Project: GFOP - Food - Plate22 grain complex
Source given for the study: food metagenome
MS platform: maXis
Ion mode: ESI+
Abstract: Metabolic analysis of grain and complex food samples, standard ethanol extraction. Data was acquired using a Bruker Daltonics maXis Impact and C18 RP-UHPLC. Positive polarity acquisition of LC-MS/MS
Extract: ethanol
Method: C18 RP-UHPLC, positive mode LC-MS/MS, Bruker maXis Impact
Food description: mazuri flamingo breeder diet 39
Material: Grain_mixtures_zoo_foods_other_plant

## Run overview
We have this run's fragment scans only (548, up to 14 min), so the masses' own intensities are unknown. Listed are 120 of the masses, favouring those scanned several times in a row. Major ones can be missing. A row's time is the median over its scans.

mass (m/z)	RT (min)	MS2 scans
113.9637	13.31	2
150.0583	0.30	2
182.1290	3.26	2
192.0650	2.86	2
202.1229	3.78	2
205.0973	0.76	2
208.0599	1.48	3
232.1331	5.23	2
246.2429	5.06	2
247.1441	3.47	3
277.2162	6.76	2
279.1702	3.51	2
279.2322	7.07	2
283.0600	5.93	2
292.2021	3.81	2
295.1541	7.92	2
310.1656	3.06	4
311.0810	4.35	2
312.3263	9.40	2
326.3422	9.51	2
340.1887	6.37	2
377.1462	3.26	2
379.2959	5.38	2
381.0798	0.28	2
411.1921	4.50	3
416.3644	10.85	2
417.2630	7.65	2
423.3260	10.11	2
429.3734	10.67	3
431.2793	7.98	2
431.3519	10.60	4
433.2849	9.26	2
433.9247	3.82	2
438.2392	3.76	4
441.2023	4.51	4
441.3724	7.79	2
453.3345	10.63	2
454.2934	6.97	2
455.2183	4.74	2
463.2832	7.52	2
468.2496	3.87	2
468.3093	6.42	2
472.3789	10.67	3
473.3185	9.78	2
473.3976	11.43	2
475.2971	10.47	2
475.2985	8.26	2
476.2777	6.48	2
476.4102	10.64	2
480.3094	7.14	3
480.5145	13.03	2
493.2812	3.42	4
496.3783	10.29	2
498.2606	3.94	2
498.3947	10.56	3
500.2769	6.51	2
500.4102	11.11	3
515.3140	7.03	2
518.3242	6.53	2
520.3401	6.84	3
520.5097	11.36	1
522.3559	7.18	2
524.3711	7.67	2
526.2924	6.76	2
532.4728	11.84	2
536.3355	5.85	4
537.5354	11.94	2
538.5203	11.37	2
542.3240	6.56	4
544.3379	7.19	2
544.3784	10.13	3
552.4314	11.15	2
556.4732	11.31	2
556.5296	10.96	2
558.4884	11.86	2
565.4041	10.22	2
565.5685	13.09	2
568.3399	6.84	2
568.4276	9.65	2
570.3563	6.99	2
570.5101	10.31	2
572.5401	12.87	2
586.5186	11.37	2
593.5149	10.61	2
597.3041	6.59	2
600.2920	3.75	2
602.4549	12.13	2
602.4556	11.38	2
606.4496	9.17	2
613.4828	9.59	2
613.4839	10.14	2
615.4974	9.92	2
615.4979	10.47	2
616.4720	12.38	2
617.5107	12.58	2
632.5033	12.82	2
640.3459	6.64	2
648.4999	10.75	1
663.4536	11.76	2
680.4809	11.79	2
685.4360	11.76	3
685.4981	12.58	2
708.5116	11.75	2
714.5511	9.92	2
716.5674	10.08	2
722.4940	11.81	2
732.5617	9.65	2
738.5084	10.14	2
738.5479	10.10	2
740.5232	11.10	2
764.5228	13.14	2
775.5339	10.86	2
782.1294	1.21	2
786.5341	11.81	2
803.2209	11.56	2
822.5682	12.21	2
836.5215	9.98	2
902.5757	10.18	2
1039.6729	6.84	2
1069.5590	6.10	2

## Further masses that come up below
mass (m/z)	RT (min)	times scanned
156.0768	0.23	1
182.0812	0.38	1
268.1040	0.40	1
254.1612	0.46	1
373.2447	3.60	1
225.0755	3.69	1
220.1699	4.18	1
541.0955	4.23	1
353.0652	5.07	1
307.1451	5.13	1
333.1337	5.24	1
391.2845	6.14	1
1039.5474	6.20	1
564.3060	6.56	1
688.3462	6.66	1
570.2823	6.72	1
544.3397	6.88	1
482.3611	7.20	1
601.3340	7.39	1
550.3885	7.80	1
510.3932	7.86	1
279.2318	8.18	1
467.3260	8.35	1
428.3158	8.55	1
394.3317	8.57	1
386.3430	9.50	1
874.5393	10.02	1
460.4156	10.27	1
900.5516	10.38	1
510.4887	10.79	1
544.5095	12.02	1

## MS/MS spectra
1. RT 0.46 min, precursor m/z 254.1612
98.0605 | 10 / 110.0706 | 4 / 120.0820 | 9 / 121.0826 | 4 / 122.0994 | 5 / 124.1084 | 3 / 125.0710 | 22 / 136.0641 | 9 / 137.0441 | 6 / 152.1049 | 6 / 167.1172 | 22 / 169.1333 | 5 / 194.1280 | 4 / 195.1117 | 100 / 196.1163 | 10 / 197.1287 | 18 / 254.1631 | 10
Tentatively Verpacamide A, NC(N)=NCCCC1NC(=O)C2CCCN2C1=O or a related isomer (C11H19N5O2, [M+H]+).
Assigned peaks: 254.1631 C11H20N5O2+ (precursor) | 197.1287 C10H17N2O2+ loss of CH3N3 | 195.1117 C8H13N5O+• | 169.1333 C9H17N2O+ loss of C2H3N3O | 167.1172 C9H15N2O+ loss of C2H5N3O | 125.0710 C6H9N2O+ loss of C5H11N3O | 98.0605 C5H8NO+ loss of C6H12N4O

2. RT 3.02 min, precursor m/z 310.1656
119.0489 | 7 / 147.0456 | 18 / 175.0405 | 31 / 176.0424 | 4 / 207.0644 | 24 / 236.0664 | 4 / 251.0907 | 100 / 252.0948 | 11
Putatively Sinapine (C16H24NO5, [M]+): COc1cc(C=CC(=O)OCC[N+](C)(C)C)cc(OC)c1O.
Assigned peaks: 251.0907 C13H15O5+ (*CCOC(=O)C=Cc1cc(OC)c(O)c(OC)c1) | 207.0644 C11H11O4+ (*C(=O)C=Cc1cc(OC)c(O)c(OC)c1) | 119.0489 C8H7O+ loss of C8H17NO4

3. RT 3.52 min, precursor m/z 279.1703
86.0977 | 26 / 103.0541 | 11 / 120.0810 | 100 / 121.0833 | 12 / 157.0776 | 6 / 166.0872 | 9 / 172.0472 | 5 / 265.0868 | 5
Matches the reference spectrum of H-Leu-Phe-OH. Formula C15H22N2O3, ion [M+H]+, structure CC(C)CC(N)C(=O)NC(Cc1ccccc1)C(=O)O. Could also be Phenylalanylisoleucine (CCC(C)C(NC(=O)C(N)Cc1ccccc1)C(=O)O).
Assigned peaks: 120.0810 C8H10N+ loss of C7H13NO3 | 103.0541 C8H7+ loss of C7H16N2O3

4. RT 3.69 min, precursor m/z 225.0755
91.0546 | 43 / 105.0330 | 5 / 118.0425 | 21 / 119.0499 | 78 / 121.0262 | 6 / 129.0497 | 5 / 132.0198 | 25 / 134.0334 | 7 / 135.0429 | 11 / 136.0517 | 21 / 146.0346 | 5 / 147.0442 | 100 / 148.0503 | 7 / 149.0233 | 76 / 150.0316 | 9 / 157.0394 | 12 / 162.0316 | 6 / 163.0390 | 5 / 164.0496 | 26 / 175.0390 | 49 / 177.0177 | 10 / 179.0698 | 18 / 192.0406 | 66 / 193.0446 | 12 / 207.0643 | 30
Tentatively Sinapic acid, COc1cc(C=CC(=O)O)cc(OC)c1O (C11H12O5, [M+H]+).
Assigned peaks: 207.0643 C11H11O4+ loss of H2O | 179.0698 C10H11O3+ loss of CH2O2 | 177.0177 C9H5O4+ | 175.0390 C10H7O3+ | 163.0390 C9H7O3+ loss of C2H6O2 | 149.0233 C8H5O3+ loss of C3H8O2 | 147.0442 C9H7O2+ loss of C2H6O3 | 136.0517 C8H8O2+• | 119.0499 C8H7O+ loss of C3H6O4 | 105.0330 C7H5O+ loss of C4H8O4 | 91.0546 C7H7+ loss of C4H6O5
Possible structures for C11H12O5 [M+H]+ (probability): Sinapic acid, COc1cc(C=CC(=O)O)cc(OC)c1O (56%) | 3-(3-hydroxy-4,5-dimethoxyphenyl)prop-2-enoic acid, COc1cc(C=CC(=O)O)cc(O)c1OC (8%) | something else (36%)

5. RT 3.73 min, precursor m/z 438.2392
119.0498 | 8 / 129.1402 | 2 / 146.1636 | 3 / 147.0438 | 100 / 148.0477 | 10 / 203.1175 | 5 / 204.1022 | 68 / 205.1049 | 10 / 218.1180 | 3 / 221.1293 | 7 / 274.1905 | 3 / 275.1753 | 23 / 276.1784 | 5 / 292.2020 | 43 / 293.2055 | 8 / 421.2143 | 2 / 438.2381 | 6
Neutral formula C25H31N3O4 ([M+H]+); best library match Dicoumaroyl Spermidine, SMILES O=C(C=Cc1ccc(O)cc1)NCCCCNCCCNC(=O)C=Cc1ccc(O)cc1. Stereochemistry is not determined.
Assigned peaks: 438.2381 C25H32N3O4+ (precursor) | 292.2020 C16H26N3O2+ loss of C9H6O2 | 275.1753 C16H23N2O2+ loss of C9H9NO2 | 274.1905 C16H24N3O+ loss of C9H8O3 | 221.1293 C12H17N2O2+ (*NCCCNC(=O)C=Cc1ccc(O)cc1) | 204.1022 C12H14NO2+ (*CCCNC(=O)C=Cc1ccc(O)cc1) | 203.1175 C12H15N2O+ | 147.0438 C9H7O2+ coumaroyl acylium | 119.0498 C8H7O+ (*C=Cc1ccc(O)cc1)

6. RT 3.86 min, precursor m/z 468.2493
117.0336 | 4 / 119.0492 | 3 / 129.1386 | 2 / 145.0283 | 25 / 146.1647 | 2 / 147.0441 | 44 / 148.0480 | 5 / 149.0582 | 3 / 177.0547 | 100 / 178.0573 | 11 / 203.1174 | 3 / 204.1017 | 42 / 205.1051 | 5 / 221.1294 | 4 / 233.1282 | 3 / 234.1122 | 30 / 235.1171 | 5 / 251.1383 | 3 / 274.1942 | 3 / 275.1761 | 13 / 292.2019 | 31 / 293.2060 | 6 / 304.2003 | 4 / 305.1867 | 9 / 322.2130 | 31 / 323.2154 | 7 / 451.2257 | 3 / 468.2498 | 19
Tentatively COc1cc(C=CC(=O)NCCCCN(CCCN)C(=O)C=Cc2ccc(O)cc2)ccc1O or a related isomer (C26H33N3O5, [M+H]+). Likely class: Cinnamic acids and derivatives.
Assigned peaks: 468.2498 C26H34N3O5+ (precursor) | 322.2130 C17H28N3O3+ loss of C9H6O2 | 305.1867 C17H25N2O3+ loss of C9H9NO2 | 292.2019 C16H26N3O2+ loss of C10H8O3 | 275.1761 C16H23N2O2+ loss of C10H11NO3 | 234.1122 C13H16NO3+ | 204.1017 C12H14NO2+ | 177.0547 C10H9O3+ | 147.0441 C9H7O2+ | 145.0283 C9H5O2+
Possible structures for C26H33N3O5 [M+H]+ (probability): COc1cc(C=CC(=O)NCCCCN(CCCN)C(=O)C=Cc2ccc(O)cc2)ccc1O (12%) | COc1cc(C=CC(=O)NCCCCNCCCNC(=O)C=Cc2ccc(O)cc2)ccc1O (11%) | COc1cc(C=CC(=O)N(CCCCN)CCCNC(=O)C=Cc2ccc(O)cc2)ccc1O (10%) | COc1cc(C=CC(=O)NCCCNCCCCNC(=O)C=Cc2ccc(O)cc2)ccc1O (5%) | something else (62%)

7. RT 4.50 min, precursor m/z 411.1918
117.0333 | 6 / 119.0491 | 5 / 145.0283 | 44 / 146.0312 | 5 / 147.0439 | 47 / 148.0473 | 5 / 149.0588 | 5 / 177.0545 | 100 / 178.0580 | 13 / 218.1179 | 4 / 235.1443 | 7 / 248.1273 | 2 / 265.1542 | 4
Likely COc1cc(C=CC(=O)NCCCCNC(=O)C=Cc2ccc(O)cc2)ccc1O (C23H26N2O5, [M+H]+).
Assigned peaks: 265.1542 C14H21N2O3+ loss of C9H6O2 | 235.1443 C13H19N2O2+ (*NCCCCNC(=O)C=Cc1ccc(O)cc1) | 177.0545 C10H9O3+ feruloyl acylium | 149.0588 C9H9O2+ | 147.0439 C9H7O2+ coumaroyl acylium | 145.0283 C9H5O2+ | 119.0491 C8H7O+ (*C=Cc1ccc(O)cc1) | 117.0333 C8H5O+
Possible structures for C23H26N2O5 [M+H]+ (probability): COc1cc(C=CC(=O)NCCCCNC(=O)C=Cc2ccc(O)cc2)ccc1O (72%) | Coumaroyl feruloylputrescine, COc1cc(C=CC(=O)N(CCCCN)C(=O)C=Cc2ccc(O)cc2)ccc1O (4%) | something else (24%)

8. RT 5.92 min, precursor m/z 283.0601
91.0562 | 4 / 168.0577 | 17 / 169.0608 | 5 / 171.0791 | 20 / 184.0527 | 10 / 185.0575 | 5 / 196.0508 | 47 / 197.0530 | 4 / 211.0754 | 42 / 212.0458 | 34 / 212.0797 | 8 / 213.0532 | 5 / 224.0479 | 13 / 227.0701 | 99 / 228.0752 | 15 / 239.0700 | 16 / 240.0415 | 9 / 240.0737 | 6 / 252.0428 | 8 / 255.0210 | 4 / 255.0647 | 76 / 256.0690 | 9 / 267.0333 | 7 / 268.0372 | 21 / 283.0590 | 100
Tentatively 9-O-Methylcoumestrol, COc1ccc2c(c1)oc1c3ccc(O)cc3oc(=O)c21 or a related isomer (C16H10O5, [M+H]+).
Assigned peaks: 283.0590 C16H11O5+ (precursor) | 268.0372 C15H8O5+• | 255.0647 C15H11O4+ loss of CO | 239.0700 C15H11O3+ loss of CO2 | 227.0701 C14H11O3+ loss of C2O2 | 212.0458 C13H8O3+• | 211.0754 C14H11O2+ loss of C2O3 | 184.0527 C12H8O2+• | 168.0577 C12H8O+•
Possible structures for C16H10O5 [M+H]+ (probability): 9-O-Methylcoumestrol, COc1ccc2c(c1)oc1c3ccc(O)cc3oc(=O)c21 (27%) | 3-O-Methylcoumestrol, COc1ccc2c(c1)oc(=O)c1c3ccc(O)cc3oc21 (13%) | 8-hydroxy-3-methoxy-[1]benzofuro[3,2-c]chromen-6-one, COc1ccc2c(c1)oc(=O)c1c3cc(O)ccc3oc21 (9%) | something else (51%)

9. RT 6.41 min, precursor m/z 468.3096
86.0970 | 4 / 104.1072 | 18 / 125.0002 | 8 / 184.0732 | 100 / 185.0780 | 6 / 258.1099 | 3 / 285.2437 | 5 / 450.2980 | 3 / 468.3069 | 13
LPC 14:0, C22H46NO7P, [M+H]+; lysophosphatidylcholine by its class-specific fragments. Branching and the place of the chain on the backbone are not determined.
Assigned peaks: 468.3069 C22H47NO7P+ (precursor) | 184.0732 C5H15NO4P+ | 125.0002 C2H6O4P+ | 104.1072 C5H14NO+

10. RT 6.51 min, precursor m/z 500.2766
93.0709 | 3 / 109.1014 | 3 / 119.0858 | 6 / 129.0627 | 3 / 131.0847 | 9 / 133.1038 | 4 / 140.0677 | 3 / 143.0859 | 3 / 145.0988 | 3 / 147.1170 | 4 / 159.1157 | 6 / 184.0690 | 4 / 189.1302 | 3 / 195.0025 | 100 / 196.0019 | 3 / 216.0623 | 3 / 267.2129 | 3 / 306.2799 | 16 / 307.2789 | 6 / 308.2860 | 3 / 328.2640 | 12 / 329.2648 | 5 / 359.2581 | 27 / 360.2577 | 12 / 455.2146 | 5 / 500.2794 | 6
Tentatively the lipid LPE 18:2 (C23H44NO7P, [M+Na]+). This scan alone may not settle the call.
Assigned peaks: 500.2794 C23H44NNaO7P+ (precursor) | 328.2640 C22H34NO+ | 306.2799 C20H36NO+ loss of C3H8NaO6P | 195.0025 C3H9NaO6P+ | 147.1170 C11H15+ | 131.0847 C10H11+ | 119.0858 C9H11+

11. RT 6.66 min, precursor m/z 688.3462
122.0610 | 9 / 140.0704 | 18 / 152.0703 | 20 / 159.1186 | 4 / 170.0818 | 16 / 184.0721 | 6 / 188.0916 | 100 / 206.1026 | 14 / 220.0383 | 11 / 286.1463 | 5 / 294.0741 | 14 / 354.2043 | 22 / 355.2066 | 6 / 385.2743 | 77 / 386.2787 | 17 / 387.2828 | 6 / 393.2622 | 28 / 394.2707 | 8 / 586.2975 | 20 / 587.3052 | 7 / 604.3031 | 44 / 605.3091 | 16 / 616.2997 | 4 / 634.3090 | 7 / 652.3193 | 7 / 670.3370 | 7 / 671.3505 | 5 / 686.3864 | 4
Tentatively CCC=CCC=CCC=CCC=CCC=CCC=CCCC(=O)OC(CO)COP(=O)(O)OCCNCC1(O)OCC(O)C(O)C1O or a related isomer (C33H54NO12P, [M+H]+).
Assigned peaks: 670.3370 C33H53NO11P+ loss of H2O | 604.3031 C32H47NO8P+ | 586.2975 C25H49NO12P+ loss of C8H6 | 394.2707 C19H41NO5P+ | 393.2622 C23H37O5+ | 385.2743 C25H37O3+ | 354.2043 C15H33NO6P+ | 294.0741 C10H17NO7P+ | 206.1026 C8H16NO5+ | 188.0916 C8H14NO4+ | 170.0818 C8H12NO3+ | 152.0703 C8H10NO2+ | 140.0704 C7H10NO2+ | 122.0610 C7H8NO+
Possible structures for C33H54NO12P [M+H]+ (probability): CCC=CCC=CCC=CCC=CCC=CCC=CCCC(=O)OC(CO)COP(=O)(O)OCCNCC1(O)OCC(O)C(O)C1O (37%) | CCC=CCC=CCC=CCC=CCC=CCC=CCCC(=O)OCC(O)COP(=O)(O)OCCNCC1(O)OCC(O)C(O)C1O (33%) | something else (30%)

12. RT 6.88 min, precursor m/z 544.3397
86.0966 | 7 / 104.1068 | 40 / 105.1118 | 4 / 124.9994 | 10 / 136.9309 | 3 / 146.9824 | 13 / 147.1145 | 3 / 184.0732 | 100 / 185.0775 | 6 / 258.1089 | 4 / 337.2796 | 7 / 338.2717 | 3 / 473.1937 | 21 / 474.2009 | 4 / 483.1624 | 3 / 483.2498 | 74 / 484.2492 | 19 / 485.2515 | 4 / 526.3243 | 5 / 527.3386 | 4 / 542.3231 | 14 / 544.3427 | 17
Likely the lipid LPC 20:4 (C28H50NO7P, [M+H]+).
Assigned peaks: 544.3427 C28H51NO7P+ (precursor) | 258.1089 C8H21NO6P+ | 184.0732 C5H15NO4P+ | 124.9994 C2H6O4P+ | 104.1068 C5H14NO+ | 86.0966 C5H12N+

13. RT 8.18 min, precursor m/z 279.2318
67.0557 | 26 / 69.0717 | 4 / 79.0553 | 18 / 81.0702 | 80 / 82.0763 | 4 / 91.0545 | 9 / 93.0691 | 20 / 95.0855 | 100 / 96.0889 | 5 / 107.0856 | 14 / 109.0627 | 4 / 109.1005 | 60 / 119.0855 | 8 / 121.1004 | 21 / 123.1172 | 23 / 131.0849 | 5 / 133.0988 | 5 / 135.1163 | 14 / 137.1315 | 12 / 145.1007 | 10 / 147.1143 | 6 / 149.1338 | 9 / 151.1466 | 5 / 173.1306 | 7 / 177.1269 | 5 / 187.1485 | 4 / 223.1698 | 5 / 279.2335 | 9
Likely the lipid FA 18:3 (C18H30O2, [M+H]+).
Assigned peaks: 279.2335 C18H31O2+ (precursor) | 223.1698 C14H23O2+ loss of C4H8 | 177.1269 C12H17O+ loss of C6H14O | 145.1007 C11H13+ | 137.1315 C10H17+ loss of C8H14O2 | 135.1163 C10H15+ loss of C8H16O2 | 131.0849 C10H11+ | 123.1172 C9H15+ loss of C9H16O2 | 121.1004 C9H13+ loss of C9H18O2 | 119.0855 C9H11+ loss of C9H20O2 | 109.1005 C8H13+ loss of C10H18O2 | 107.0856 C8H11+ loss of C10H20O2 | 95.0855 C7H11+ loss of C11H20O2 | 93.0691 C7H9+ loss of C11H22O2 | 91.0545 C7H7+ loss of C11H24O2 | 81.0702 C6H9+ loss of C12H22O2

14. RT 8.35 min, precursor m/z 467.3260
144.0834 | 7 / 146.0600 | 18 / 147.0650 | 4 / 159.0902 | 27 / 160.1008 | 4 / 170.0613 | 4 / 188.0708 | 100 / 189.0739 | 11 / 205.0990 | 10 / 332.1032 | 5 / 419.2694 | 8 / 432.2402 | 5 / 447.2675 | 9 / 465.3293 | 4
[M+H]+ of FA 18:2 amide of tryptophan, C29H42N2O3; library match, given at the level the spectrum supports.
Assigned peaks: 188.0708 C11H10NO2+ | 146.0600 C9H8NO+

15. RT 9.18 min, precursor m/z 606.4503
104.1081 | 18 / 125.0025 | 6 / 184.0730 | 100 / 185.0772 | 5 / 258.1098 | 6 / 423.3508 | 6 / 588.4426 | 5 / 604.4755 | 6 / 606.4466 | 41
lysophosphatidylcholine; LPC 24:1; C32H64NO7P; [M+H]+.
Assigned peaks: 606.4466 C32H65NO7P+ (precursor) | 258.1098 C8H21NO6P+ | 184.0730 C5H15NO4P+

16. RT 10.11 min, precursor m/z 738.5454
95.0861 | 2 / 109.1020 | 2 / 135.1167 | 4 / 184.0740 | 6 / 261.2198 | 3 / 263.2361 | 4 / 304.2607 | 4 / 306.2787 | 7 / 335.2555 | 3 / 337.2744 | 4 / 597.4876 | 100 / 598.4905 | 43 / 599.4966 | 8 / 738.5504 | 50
Tentatively the lipid HexCer 34:1;O3 (C40H77NO9, [M+Na]+). This ion alone may not settle the call.
Assigned peaks: 738.5504 C40H77NNaO9+ (precursor) | 306.2787 C20H36NO+ | 263.2361 C18H31O+

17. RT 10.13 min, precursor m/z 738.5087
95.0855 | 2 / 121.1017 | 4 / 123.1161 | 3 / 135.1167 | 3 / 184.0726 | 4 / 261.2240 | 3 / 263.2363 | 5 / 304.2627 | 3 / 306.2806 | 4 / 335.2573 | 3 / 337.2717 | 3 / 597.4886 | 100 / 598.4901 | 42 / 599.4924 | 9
Fragments are those of a phosphatidylethanolamine. Mass fits PE 36:5, C41H72NO8P, as [M+H]+.
Assigned peaks: 597.4886 C39H65O4+ loss of C2H8NO4P | 263.2363 C18H31O+

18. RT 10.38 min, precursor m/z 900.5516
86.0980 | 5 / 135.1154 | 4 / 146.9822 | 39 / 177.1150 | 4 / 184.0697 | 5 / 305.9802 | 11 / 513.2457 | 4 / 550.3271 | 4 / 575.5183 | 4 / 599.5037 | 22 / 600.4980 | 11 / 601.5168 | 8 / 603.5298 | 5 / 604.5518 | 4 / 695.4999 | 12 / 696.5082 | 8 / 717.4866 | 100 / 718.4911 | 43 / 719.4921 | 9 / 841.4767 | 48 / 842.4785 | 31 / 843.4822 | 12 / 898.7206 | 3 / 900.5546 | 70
Likely the lipid PC 44:12 (C52H80NO8P, [M+Na]+).
Assigned peaks: 900.5546 C52H80NNaO8P+ (precursor) | 841.4767 C49H71NaO8P+ loss of C3H9N | 603.5298 C37H72NaO4+ | 599.5037 C39H67O4+ | 146.9822 C2H5NaO4P+

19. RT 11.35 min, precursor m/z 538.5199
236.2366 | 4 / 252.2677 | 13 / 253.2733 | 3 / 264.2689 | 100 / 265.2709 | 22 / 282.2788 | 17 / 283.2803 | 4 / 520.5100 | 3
ceramide; Cer 18:1;O2/16:0; C34H67NO3; [M+H]+. Double-bond positions are not determined.
Assigned peaks: 282.2788 C18H36NO+ | 264.2689 C18H34N+ | 252.2677 C17H34N+ | 236.2366 C16H30N+

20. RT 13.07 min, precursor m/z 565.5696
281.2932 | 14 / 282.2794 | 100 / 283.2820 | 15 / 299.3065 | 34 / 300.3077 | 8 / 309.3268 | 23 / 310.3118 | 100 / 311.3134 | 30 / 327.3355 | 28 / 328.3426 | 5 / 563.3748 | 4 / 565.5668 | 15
[M+H]+ of C36H72N2O2; probably N-[2-(hexadecanoylamino)ethyl]octadecanamide, CCCCCCCCCCCCCCCCCC(=O)NCCNC(=O)CCCCCCCCCCCCCCC or a near isomer.
Assigned peaks: 565.5668 C36H73N2O2+ (precursor) | 327.3355 C20H43N2O+ | 310.3118 C20H40NO+ | 309.3268 C20H41N2+ | 299.3065 C18H39N2O+ | 282.2794 C18H36NO+

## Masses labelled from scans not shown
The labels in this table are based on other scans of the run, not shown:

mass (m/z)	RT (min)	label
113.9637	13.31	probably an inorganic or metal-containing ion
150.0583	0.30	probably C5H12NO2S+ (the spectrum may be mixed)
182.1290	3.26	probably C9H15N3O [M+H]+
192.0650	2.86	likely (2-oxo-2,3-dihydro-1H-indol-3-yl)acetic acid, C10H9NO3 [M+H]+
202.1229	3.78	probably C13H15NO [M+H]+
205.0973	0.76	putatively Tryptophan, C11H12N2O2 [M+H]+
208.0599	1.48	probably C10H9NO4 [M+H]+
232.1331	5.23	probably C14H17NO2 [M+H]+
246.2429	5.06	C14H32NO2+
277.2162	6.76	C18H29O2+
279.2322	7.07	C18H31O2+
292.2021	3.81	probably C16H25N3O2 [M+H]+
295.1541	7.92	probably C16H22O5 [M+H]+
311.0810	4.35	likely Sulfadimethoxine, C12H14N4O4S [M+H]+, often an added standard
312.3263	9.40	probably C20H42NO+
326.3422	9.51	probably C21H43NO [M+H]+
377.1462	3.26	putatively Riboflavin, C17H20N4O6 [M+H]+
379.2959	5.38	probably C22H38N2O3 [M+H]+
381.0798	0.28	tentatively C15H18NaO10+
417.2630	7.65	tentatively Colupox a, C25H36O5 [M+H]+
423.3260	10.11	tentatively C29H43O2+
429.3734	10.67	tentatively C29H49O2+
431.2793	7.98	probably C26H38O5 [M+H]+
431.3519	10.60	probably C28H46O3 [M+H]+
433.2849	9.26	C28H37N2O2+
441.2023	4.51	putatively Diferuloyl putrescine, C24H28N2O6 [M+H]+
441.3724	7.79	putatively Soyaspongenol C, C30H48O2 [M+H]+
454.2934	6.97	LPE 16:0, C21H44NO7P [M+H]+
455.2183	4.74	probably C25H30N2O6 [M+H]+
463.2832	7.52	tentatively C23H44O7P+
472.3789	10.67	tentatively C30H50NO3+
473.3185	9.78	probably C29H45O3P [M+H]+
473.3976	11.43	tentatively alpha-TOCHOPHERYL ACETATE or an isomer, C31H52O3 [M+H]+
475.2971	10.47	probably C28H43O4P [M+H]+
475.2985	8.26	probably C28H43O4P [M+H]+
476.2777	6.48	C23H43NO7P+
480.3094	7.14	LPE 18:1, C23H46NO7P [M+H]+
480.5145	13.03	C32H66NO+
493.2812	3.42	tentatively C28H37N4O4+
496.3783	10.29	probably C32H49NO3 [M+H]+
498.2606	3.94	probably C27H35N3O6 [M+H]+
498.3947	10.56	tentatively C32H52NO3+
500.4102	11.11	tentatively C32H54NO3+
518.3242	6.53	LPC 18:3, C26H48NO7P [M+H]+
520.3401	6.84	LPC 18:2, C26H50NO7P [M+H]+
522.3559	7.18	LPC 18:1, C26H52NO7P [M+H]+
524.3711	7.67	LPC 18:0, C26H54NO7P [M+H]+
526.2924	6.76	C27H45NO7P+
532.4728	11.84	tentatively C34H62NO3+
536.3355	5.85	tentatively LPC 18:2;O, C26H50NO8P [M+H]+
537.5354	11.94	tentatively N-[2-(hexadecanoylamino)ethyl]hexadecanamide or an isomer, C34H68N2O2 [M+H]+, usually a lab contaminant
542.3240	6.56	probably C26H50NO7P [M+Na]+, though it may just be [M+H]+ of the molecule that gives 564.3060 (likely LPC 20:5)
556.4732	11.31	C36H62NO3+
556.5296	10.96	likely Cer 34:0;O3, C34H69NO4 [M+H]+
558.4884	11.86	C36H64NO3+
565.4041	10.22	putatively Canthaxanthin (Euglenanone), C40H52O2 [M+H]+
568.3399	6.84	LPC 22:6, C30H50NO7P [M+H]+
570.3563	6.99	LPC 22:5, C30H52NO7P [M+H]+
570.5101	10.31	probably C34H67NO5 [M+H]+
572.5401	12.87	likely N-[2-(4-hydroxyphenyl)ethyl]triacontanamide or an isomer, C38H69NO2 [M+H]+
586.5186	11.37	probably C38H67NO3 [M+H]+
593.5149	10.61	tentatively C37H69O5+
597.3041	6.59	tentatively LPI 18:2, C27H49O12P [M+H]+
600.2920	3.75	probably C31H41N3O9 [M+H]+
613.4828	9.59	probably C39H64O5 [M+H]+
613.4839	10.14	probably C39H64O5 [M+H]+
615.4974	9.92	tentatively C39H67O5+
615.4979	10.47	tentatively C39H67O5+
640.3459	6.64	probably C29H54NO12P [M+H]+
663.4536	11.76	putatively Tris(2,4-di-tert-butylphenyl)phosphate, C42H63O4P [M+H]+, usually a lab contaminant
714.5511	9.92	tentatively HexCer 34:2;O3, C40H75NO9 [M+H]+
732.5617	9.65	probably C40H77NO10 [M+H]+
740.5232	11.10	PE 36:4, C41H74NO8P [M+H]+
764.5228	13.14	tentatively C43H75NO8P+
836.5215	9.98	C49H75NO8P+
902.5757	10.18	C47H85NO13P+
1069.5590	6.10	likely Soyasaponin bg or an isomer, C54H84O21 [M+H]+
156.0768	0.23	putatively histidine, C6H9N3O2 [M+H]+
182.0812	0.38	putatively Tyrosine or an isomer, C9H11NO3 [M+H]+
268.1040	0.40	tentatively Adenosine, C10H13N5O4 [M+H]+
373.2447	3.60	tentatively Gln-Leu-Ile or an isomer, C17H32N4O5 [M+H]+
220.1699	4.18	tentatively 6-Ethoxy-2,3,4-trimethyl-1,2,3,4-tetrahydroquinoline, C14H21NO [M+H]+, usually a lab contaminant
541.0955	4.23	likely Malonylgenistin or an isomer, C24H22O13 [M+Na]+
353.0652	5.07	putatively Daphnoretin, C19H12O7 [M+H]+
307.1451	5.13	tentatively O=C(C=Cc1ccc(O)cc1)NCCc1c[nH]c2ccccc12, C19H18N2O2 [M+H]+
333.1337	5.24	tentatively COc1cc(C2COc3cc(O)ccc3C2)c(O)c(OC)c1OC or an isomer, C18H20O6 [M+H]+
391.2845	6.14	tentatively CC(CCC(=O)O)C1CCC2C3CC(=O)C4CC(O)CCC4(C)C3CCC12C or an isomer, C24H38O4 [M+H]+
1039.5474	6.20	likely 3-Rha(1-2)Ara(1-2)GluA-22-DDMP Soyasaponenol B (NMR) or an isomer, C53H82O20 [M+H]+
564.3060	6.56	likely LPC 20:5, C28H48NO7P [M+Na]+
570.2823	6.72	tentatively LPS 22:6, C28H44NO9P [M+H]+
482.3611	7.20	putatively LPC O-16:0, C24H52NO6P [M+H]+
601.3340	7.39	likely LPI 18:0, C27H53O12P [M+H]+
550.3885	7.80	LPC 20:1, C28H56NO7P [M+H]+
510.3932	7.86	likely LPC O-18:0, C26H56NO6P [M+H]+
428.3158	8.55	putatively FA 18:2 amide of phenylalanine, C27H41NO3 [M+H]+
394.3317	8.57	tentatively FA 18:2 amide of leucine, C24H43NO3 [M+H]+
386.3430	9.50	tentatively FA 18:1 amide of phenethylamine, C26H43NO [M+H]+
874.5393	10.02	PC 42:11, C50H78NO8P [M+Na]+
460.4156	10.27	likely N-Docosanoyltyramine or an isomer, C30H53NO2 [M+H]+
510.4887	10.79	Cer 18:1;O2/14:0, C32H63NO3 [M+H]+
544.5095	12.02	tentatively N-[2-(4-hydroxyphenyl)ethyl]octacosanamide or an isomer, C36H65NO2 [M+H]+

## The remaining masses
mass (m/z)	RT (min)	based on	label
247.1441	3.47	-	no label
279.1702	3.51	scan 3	putatively H-Leu-Phe-OH or an isomer, C15H22N2O3 [M+H]+
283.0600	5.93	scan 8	tentatively 9-O-Methylcoumestrol or an isomer, C16H10O5 [M+H]+
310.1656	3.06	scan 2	putatively Sinapine, C16H24NO5 [M]+
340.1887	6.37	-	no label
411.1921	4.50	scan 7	likely COc1cc(C=CC(=O)NCCCCNC(=O)C=Cc2ccc(O)cc2)ccc1O, C23H26N2O5 [M+H]+
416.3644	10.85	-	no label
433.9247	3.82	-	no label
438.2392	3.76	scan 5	putatively Dicoumaroyl Spermidine, C25H31N3O4 [M+H]+
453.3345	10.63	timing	probably [M+Na]+ of the molecule that gives 431.3519 (C28H46O3)
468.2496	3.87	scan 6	tentatively COc1cc(C=CC(=O)NCCCCN(CCCN)C(=O)C=Cc2ccc(O)cc2)ccc1O or an isomer, C26H33N3O5 [M+H]+
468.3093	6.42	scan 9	LPC 14:0, C22H46NO7P [M+H]+
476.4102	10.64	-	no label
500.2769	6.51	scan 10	tentatively LPE 18:2, C23H44NO7P [M+Na]+
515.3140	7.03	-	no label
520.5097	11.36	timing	probably [M+H-H2O]+ of the molecule that gives 538.5203 (Cer 18:1;O2/16:0)
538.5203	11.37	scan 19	Cer 18:1;O2/16:0, C34H67NO3 [M+H]+
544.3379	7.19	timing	probably [M+Na]+ of the molecule that gives 522.3559 (LPC 18:1)
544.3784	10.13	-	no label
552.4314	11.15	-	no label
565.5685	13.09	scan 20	likely N-[2-(hexadecanoylamino)ethyl]octadecanamide or an isomer, C36H72N2O2 [M+H]+, usually a lab contaminant
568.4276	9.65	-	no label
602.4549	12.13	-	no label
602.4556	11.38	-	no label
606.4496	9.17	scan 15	LPC 24:1, C32H64NO7P [M+H]+
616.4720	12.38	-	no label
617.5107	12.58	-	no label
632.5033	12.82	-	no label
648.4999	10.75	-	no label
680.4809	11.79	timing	probably [M+NH4]+ of the molecule that gives 663.4536 (putatively Tris(2,4-di-tert-butylphenyl)phosphate), usually a lab contaminant
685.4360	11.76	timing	probably [M+Na]+ of the molecule that gives 663.4536 (putatively Tris(2,4-di-tert-butylphenyl)phosphate), usually a lab contaminant
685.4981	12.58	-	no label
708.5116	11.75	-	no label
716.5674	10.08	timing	probably [M+H]+ of the molecule that gives 738.5479 (tentatively HexCer 34:1;O3)
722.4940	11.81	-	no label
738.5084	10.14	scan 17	PE 36:5, C41H72NO8P [M+H]+
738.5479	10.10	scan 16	tentatively HexCer 34:1;O3, C40H77NO9 [M+Na]+
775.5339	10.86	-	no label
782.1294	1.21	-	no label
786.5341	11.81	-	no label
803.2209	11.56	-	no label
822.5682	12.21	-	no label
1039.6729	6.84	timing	probably [2M+H]+ of the molecule that gives 520.3401 (LPC 18:2)
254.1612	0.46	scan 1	tentatively Verpacamide A or an isomer, C11H19N5O2 [M+H]+
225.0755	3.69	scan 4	tentatively Sinapic acid, C11H12O5 [M+H]+
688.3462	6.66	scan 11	tentatively CCC=CCC=CCC=CCC=CCC=CCC=CCCC(=O)OC(CO)COP(=O)(O)OCCNCC1(O)OCC(O)C(O)C1O or an isomer, C33H54NO12P [M+H]+
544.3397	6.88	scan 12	likely LPC 20:4, C28H50NO7P [M+H]+
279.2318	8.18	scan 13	likely FA 18:3, C18H30O2 [M+H]+
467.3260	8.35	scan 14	putatively FA 18:2 amide of tryptophan, C29H42N2O3 [M+H]+
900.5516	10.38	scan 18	likely PC 44:12, C52H80NO8P [M+Na]+

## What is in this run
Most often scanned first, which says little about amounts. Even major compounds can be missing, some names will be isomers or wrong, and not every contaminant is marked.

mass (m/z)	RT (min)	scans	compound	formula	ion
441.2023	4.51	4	putatively Diferuloyl putrescine	C24H28N2O6	[M+H]+
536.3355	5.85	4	tentatively LPC 18:2;O	C26H50NO8P	[M+H]+
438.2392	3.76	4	putatively Dicoumaroyl Spermidine	C25H31N3O4	[M+H]+
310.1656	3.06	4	putatively Sinapine	C16H24NO5	[M]+
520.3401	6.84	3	LPC 18:2	C26H50NO7P	[M+H]+
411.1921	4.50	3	likely COc1cc(C=CC(=O)NCCCCNC(=O)C=Cc2ccc(O)cc2)ccc1O	C23H26N2O5	[M+H]+
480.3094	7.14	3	LPE 18:1	C23H46NO7P	[M+H]+
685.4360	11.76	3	putatively Tris(2,4-di-tert-butylphenyl)phosphate, usually a lab contaminant	C42H63O4P	probably [M+Na]+
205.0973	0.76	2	putatively Tryptophan	C11H12N2O2	[M+H]+
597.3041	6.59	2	tentatively LPI 18:2	C27H49O12P	[M+H]+
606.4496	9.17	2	LPC 24:1	C32H64NO7P	[M+H]+
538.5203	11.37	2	Cer 18:1;O2/16:0	C34H67NO3	[M+H]+
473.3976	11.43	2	tentatively alpha-TOCHOPHERYL ACETATE or an isomer	C31H52O3	[M+H]+
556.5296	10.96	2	likely Cer 34:0;O3	C34H69NO4	[M+H]+
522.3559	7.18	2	LPC 18:1	C26H52NO7P	[M+H]+
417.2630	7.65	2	tentatively Colupox a	C25H36O5	[M+H]+
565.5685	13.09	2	likely N-[2-(hexadecanoylamino)ethyl]octadecanamide or an isomer, usually a lab contaminant	C36H72N2O2	[M+H]+
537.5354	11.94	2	tentatively N-[2-(hexadecanoylamino)ethyl]hexadecanamide or an isomer, usually a lab contaminant	C34H68N2O2	[M+H]+
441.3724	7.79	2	putatively Soyaspongenol C	C30H48O2	[M+H]+
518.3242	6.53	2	LPC 18:3	C26H48NO7P	[M+H]+
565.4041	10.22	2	putatively Canthaxanthin (Euglenanone)	C40H52O2	[M+H]+
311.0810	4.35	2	likely Sulfadimethoxine, often an added standard	C12H14N4O4S	[M+H]+
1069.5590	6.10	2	likely Soyasaponin bg or an isomer	C54H84O21	[M+H]+
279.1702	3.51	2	putatively H-Leu-Phe-OH or an isomer	C15H22N2O3	[M+H]+
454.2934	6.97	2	LPE 16:0	C21H44NO7P	[M+H]+
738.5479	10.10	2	tentatively HexCer 34:1;O3	C40H77NO9	[M+Na]+
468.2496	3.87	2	tentatively COc1cc(C=CC(=O)NCCCCN(CCCN)C(=O)C=Cc2ccc(O)cc2)ccc1O or an isomer	C26H33N3O5	[M+H]+
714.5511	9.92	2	tentatively HexCer 34:2;O3	C40H75NO9	[M+H]+
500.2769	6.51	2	tentatively LPE 18:2	C23H44NO7P	[M+Na]+
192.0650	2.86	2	likely (2-oxo-2,3-dihydro-1H-indol-3-yl)acetic acid	C10H9NO3	[M+H]+
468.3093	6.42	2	LPC 14:0	C22H46NO7P	[M+H]+
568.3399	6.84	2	LPC 22:6	C30H50NO7P	[M+H]+
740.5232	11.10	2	PE 36:4	C41H74NO8P	[M+H]+
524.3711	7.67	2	LPC 18:0	C26H54NO7P	[M+H]+
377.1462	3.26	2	putatively Riboflavin	C17H20N4O6	[M+H]+
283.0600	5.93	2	tentatively 9-O-Methylcoumestrol or an isomer	C16H10O5	[M+H]+
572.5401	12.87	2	likely N-[2-(4-hydroxyphenyl)ethyl]triacontanamide or an isomer	C38H69NO2	[M+H]+
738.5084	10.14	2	PE 36:5	C41H72NO8P	[M+H]+
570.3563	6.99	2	LPC 22:5	C30H52NO7P	[M+H]+
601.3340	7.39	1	likely LPI 18:0	C27H53O12P	[M+H]+
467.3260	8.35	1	putatively FA 18:2 amide of tryptophan	C29H42N2O3	[M+H]+
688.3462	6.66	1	tentatively CCC=CCC=CCC=CCC=CCC=CCC=CCCC(=O)OC(CO)COP(=O)(O)OCCNCC1(O)OCC(O)C(O)C1O or an isomer	C33H54NO12P	[M+H]+
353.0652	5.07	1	putatively Daphnoretin	C19H12O7	[M+H]+
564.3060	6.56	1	likely LPC 20:5	C28H48NO7P	[M+Na]+
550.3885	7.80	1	LPC 20:1	C28H56NO7P	[M+H]+
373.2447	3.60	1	tentatively Gln-Leu-Ile or an isomer	C17H32N4O5	[M+H]+
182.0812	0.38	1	putatively Tyrosine or an isomer	C9H11NO3	[M+H]+
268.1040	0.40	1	tentatively Adenosine	C10H13N5O4	[M+H]+
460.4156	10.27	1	likely N-Docosanoyltyramine or an isomer	C30H53NO2	[M+H]+
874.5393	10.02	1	PC 42:11	C50H78NO8P	[M+Na]+
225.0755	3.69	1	tentatively Sinapic acid	C11H12O5	[M+H]+
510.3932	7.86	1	likely LPC O-18:0	C26H56NO6P	[M+H]+
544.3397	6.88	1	likely LPC 20:4	C28H50NO7P	[M+H]+
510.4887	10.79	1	Cer 18:1;O2/14:0	C32H63NO3	[M+H]+
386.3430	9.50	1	tentatively FA 18:1 amide of phenethylamine	C26H43NO	[M+H]+
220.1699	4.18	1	tentatively 6-Ethoxy-2,3,4-trimethyl-1,2,3,4-tetrahydroquinoline, usually a lab contaminant	C14H21NO	[M+H]+
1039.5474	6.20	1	likely 3-Rha(1-2)Ara(1-2)GluA-22-DDMP Soyasaponenol B (NMR) or an isomer	C53H82O20	[M+H]+
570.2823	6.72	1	tentatively LPS 22:6	C28H44NO9P	[M+H]+
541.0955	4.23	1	likely Malonylgenistin or an isomer	C24H22O13	[M+Na]+
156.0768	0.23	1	putatively histidine	C6H9N3O2	[M+H]+
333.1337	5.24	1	tentatively COc1cc(C2COc3cc(O)ccc3C2)c(O)c(OC)c1OC or an isomer	C18H20O6	[M+H]+
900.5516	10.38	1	likely PC 44:12	C52H80NO8P	[M+Na]+
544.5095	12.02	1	tentatively N-[2-(4-hydroxyphenyl)ethyl]octacosanamide or an isomer	C36H65NO2	[M+H]+
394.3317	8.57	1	tentatively FA 18:2 amide of leucine	C24H43NO3	[M+H]+
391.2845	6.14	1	tentatively CC(CCC(=O)O)C1CCC2C3CC(=O)C4CC(O)CCC4(C)C3CCC12C or an isomer	C24H38O4	[M+H]+
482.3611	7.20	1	putatively LPC O-16:0	C24H52NO6P	[M+H]+
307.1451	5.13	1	tentatively O=C(C=Cc1ccc(O)cc1)NCCc1c[nH]c2ccccc12	C19H18N2O2	[M+H]+
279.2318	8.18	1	likely FA 18:3	C18H30O2	[M+H]+
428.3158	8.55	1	putatively FA 18:2 amide of phenylalanine	C27H41NO3	[M+H]+
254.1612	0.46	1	tentatively Verpacamide A or an isomer	C11H19N5O2	[M+H]+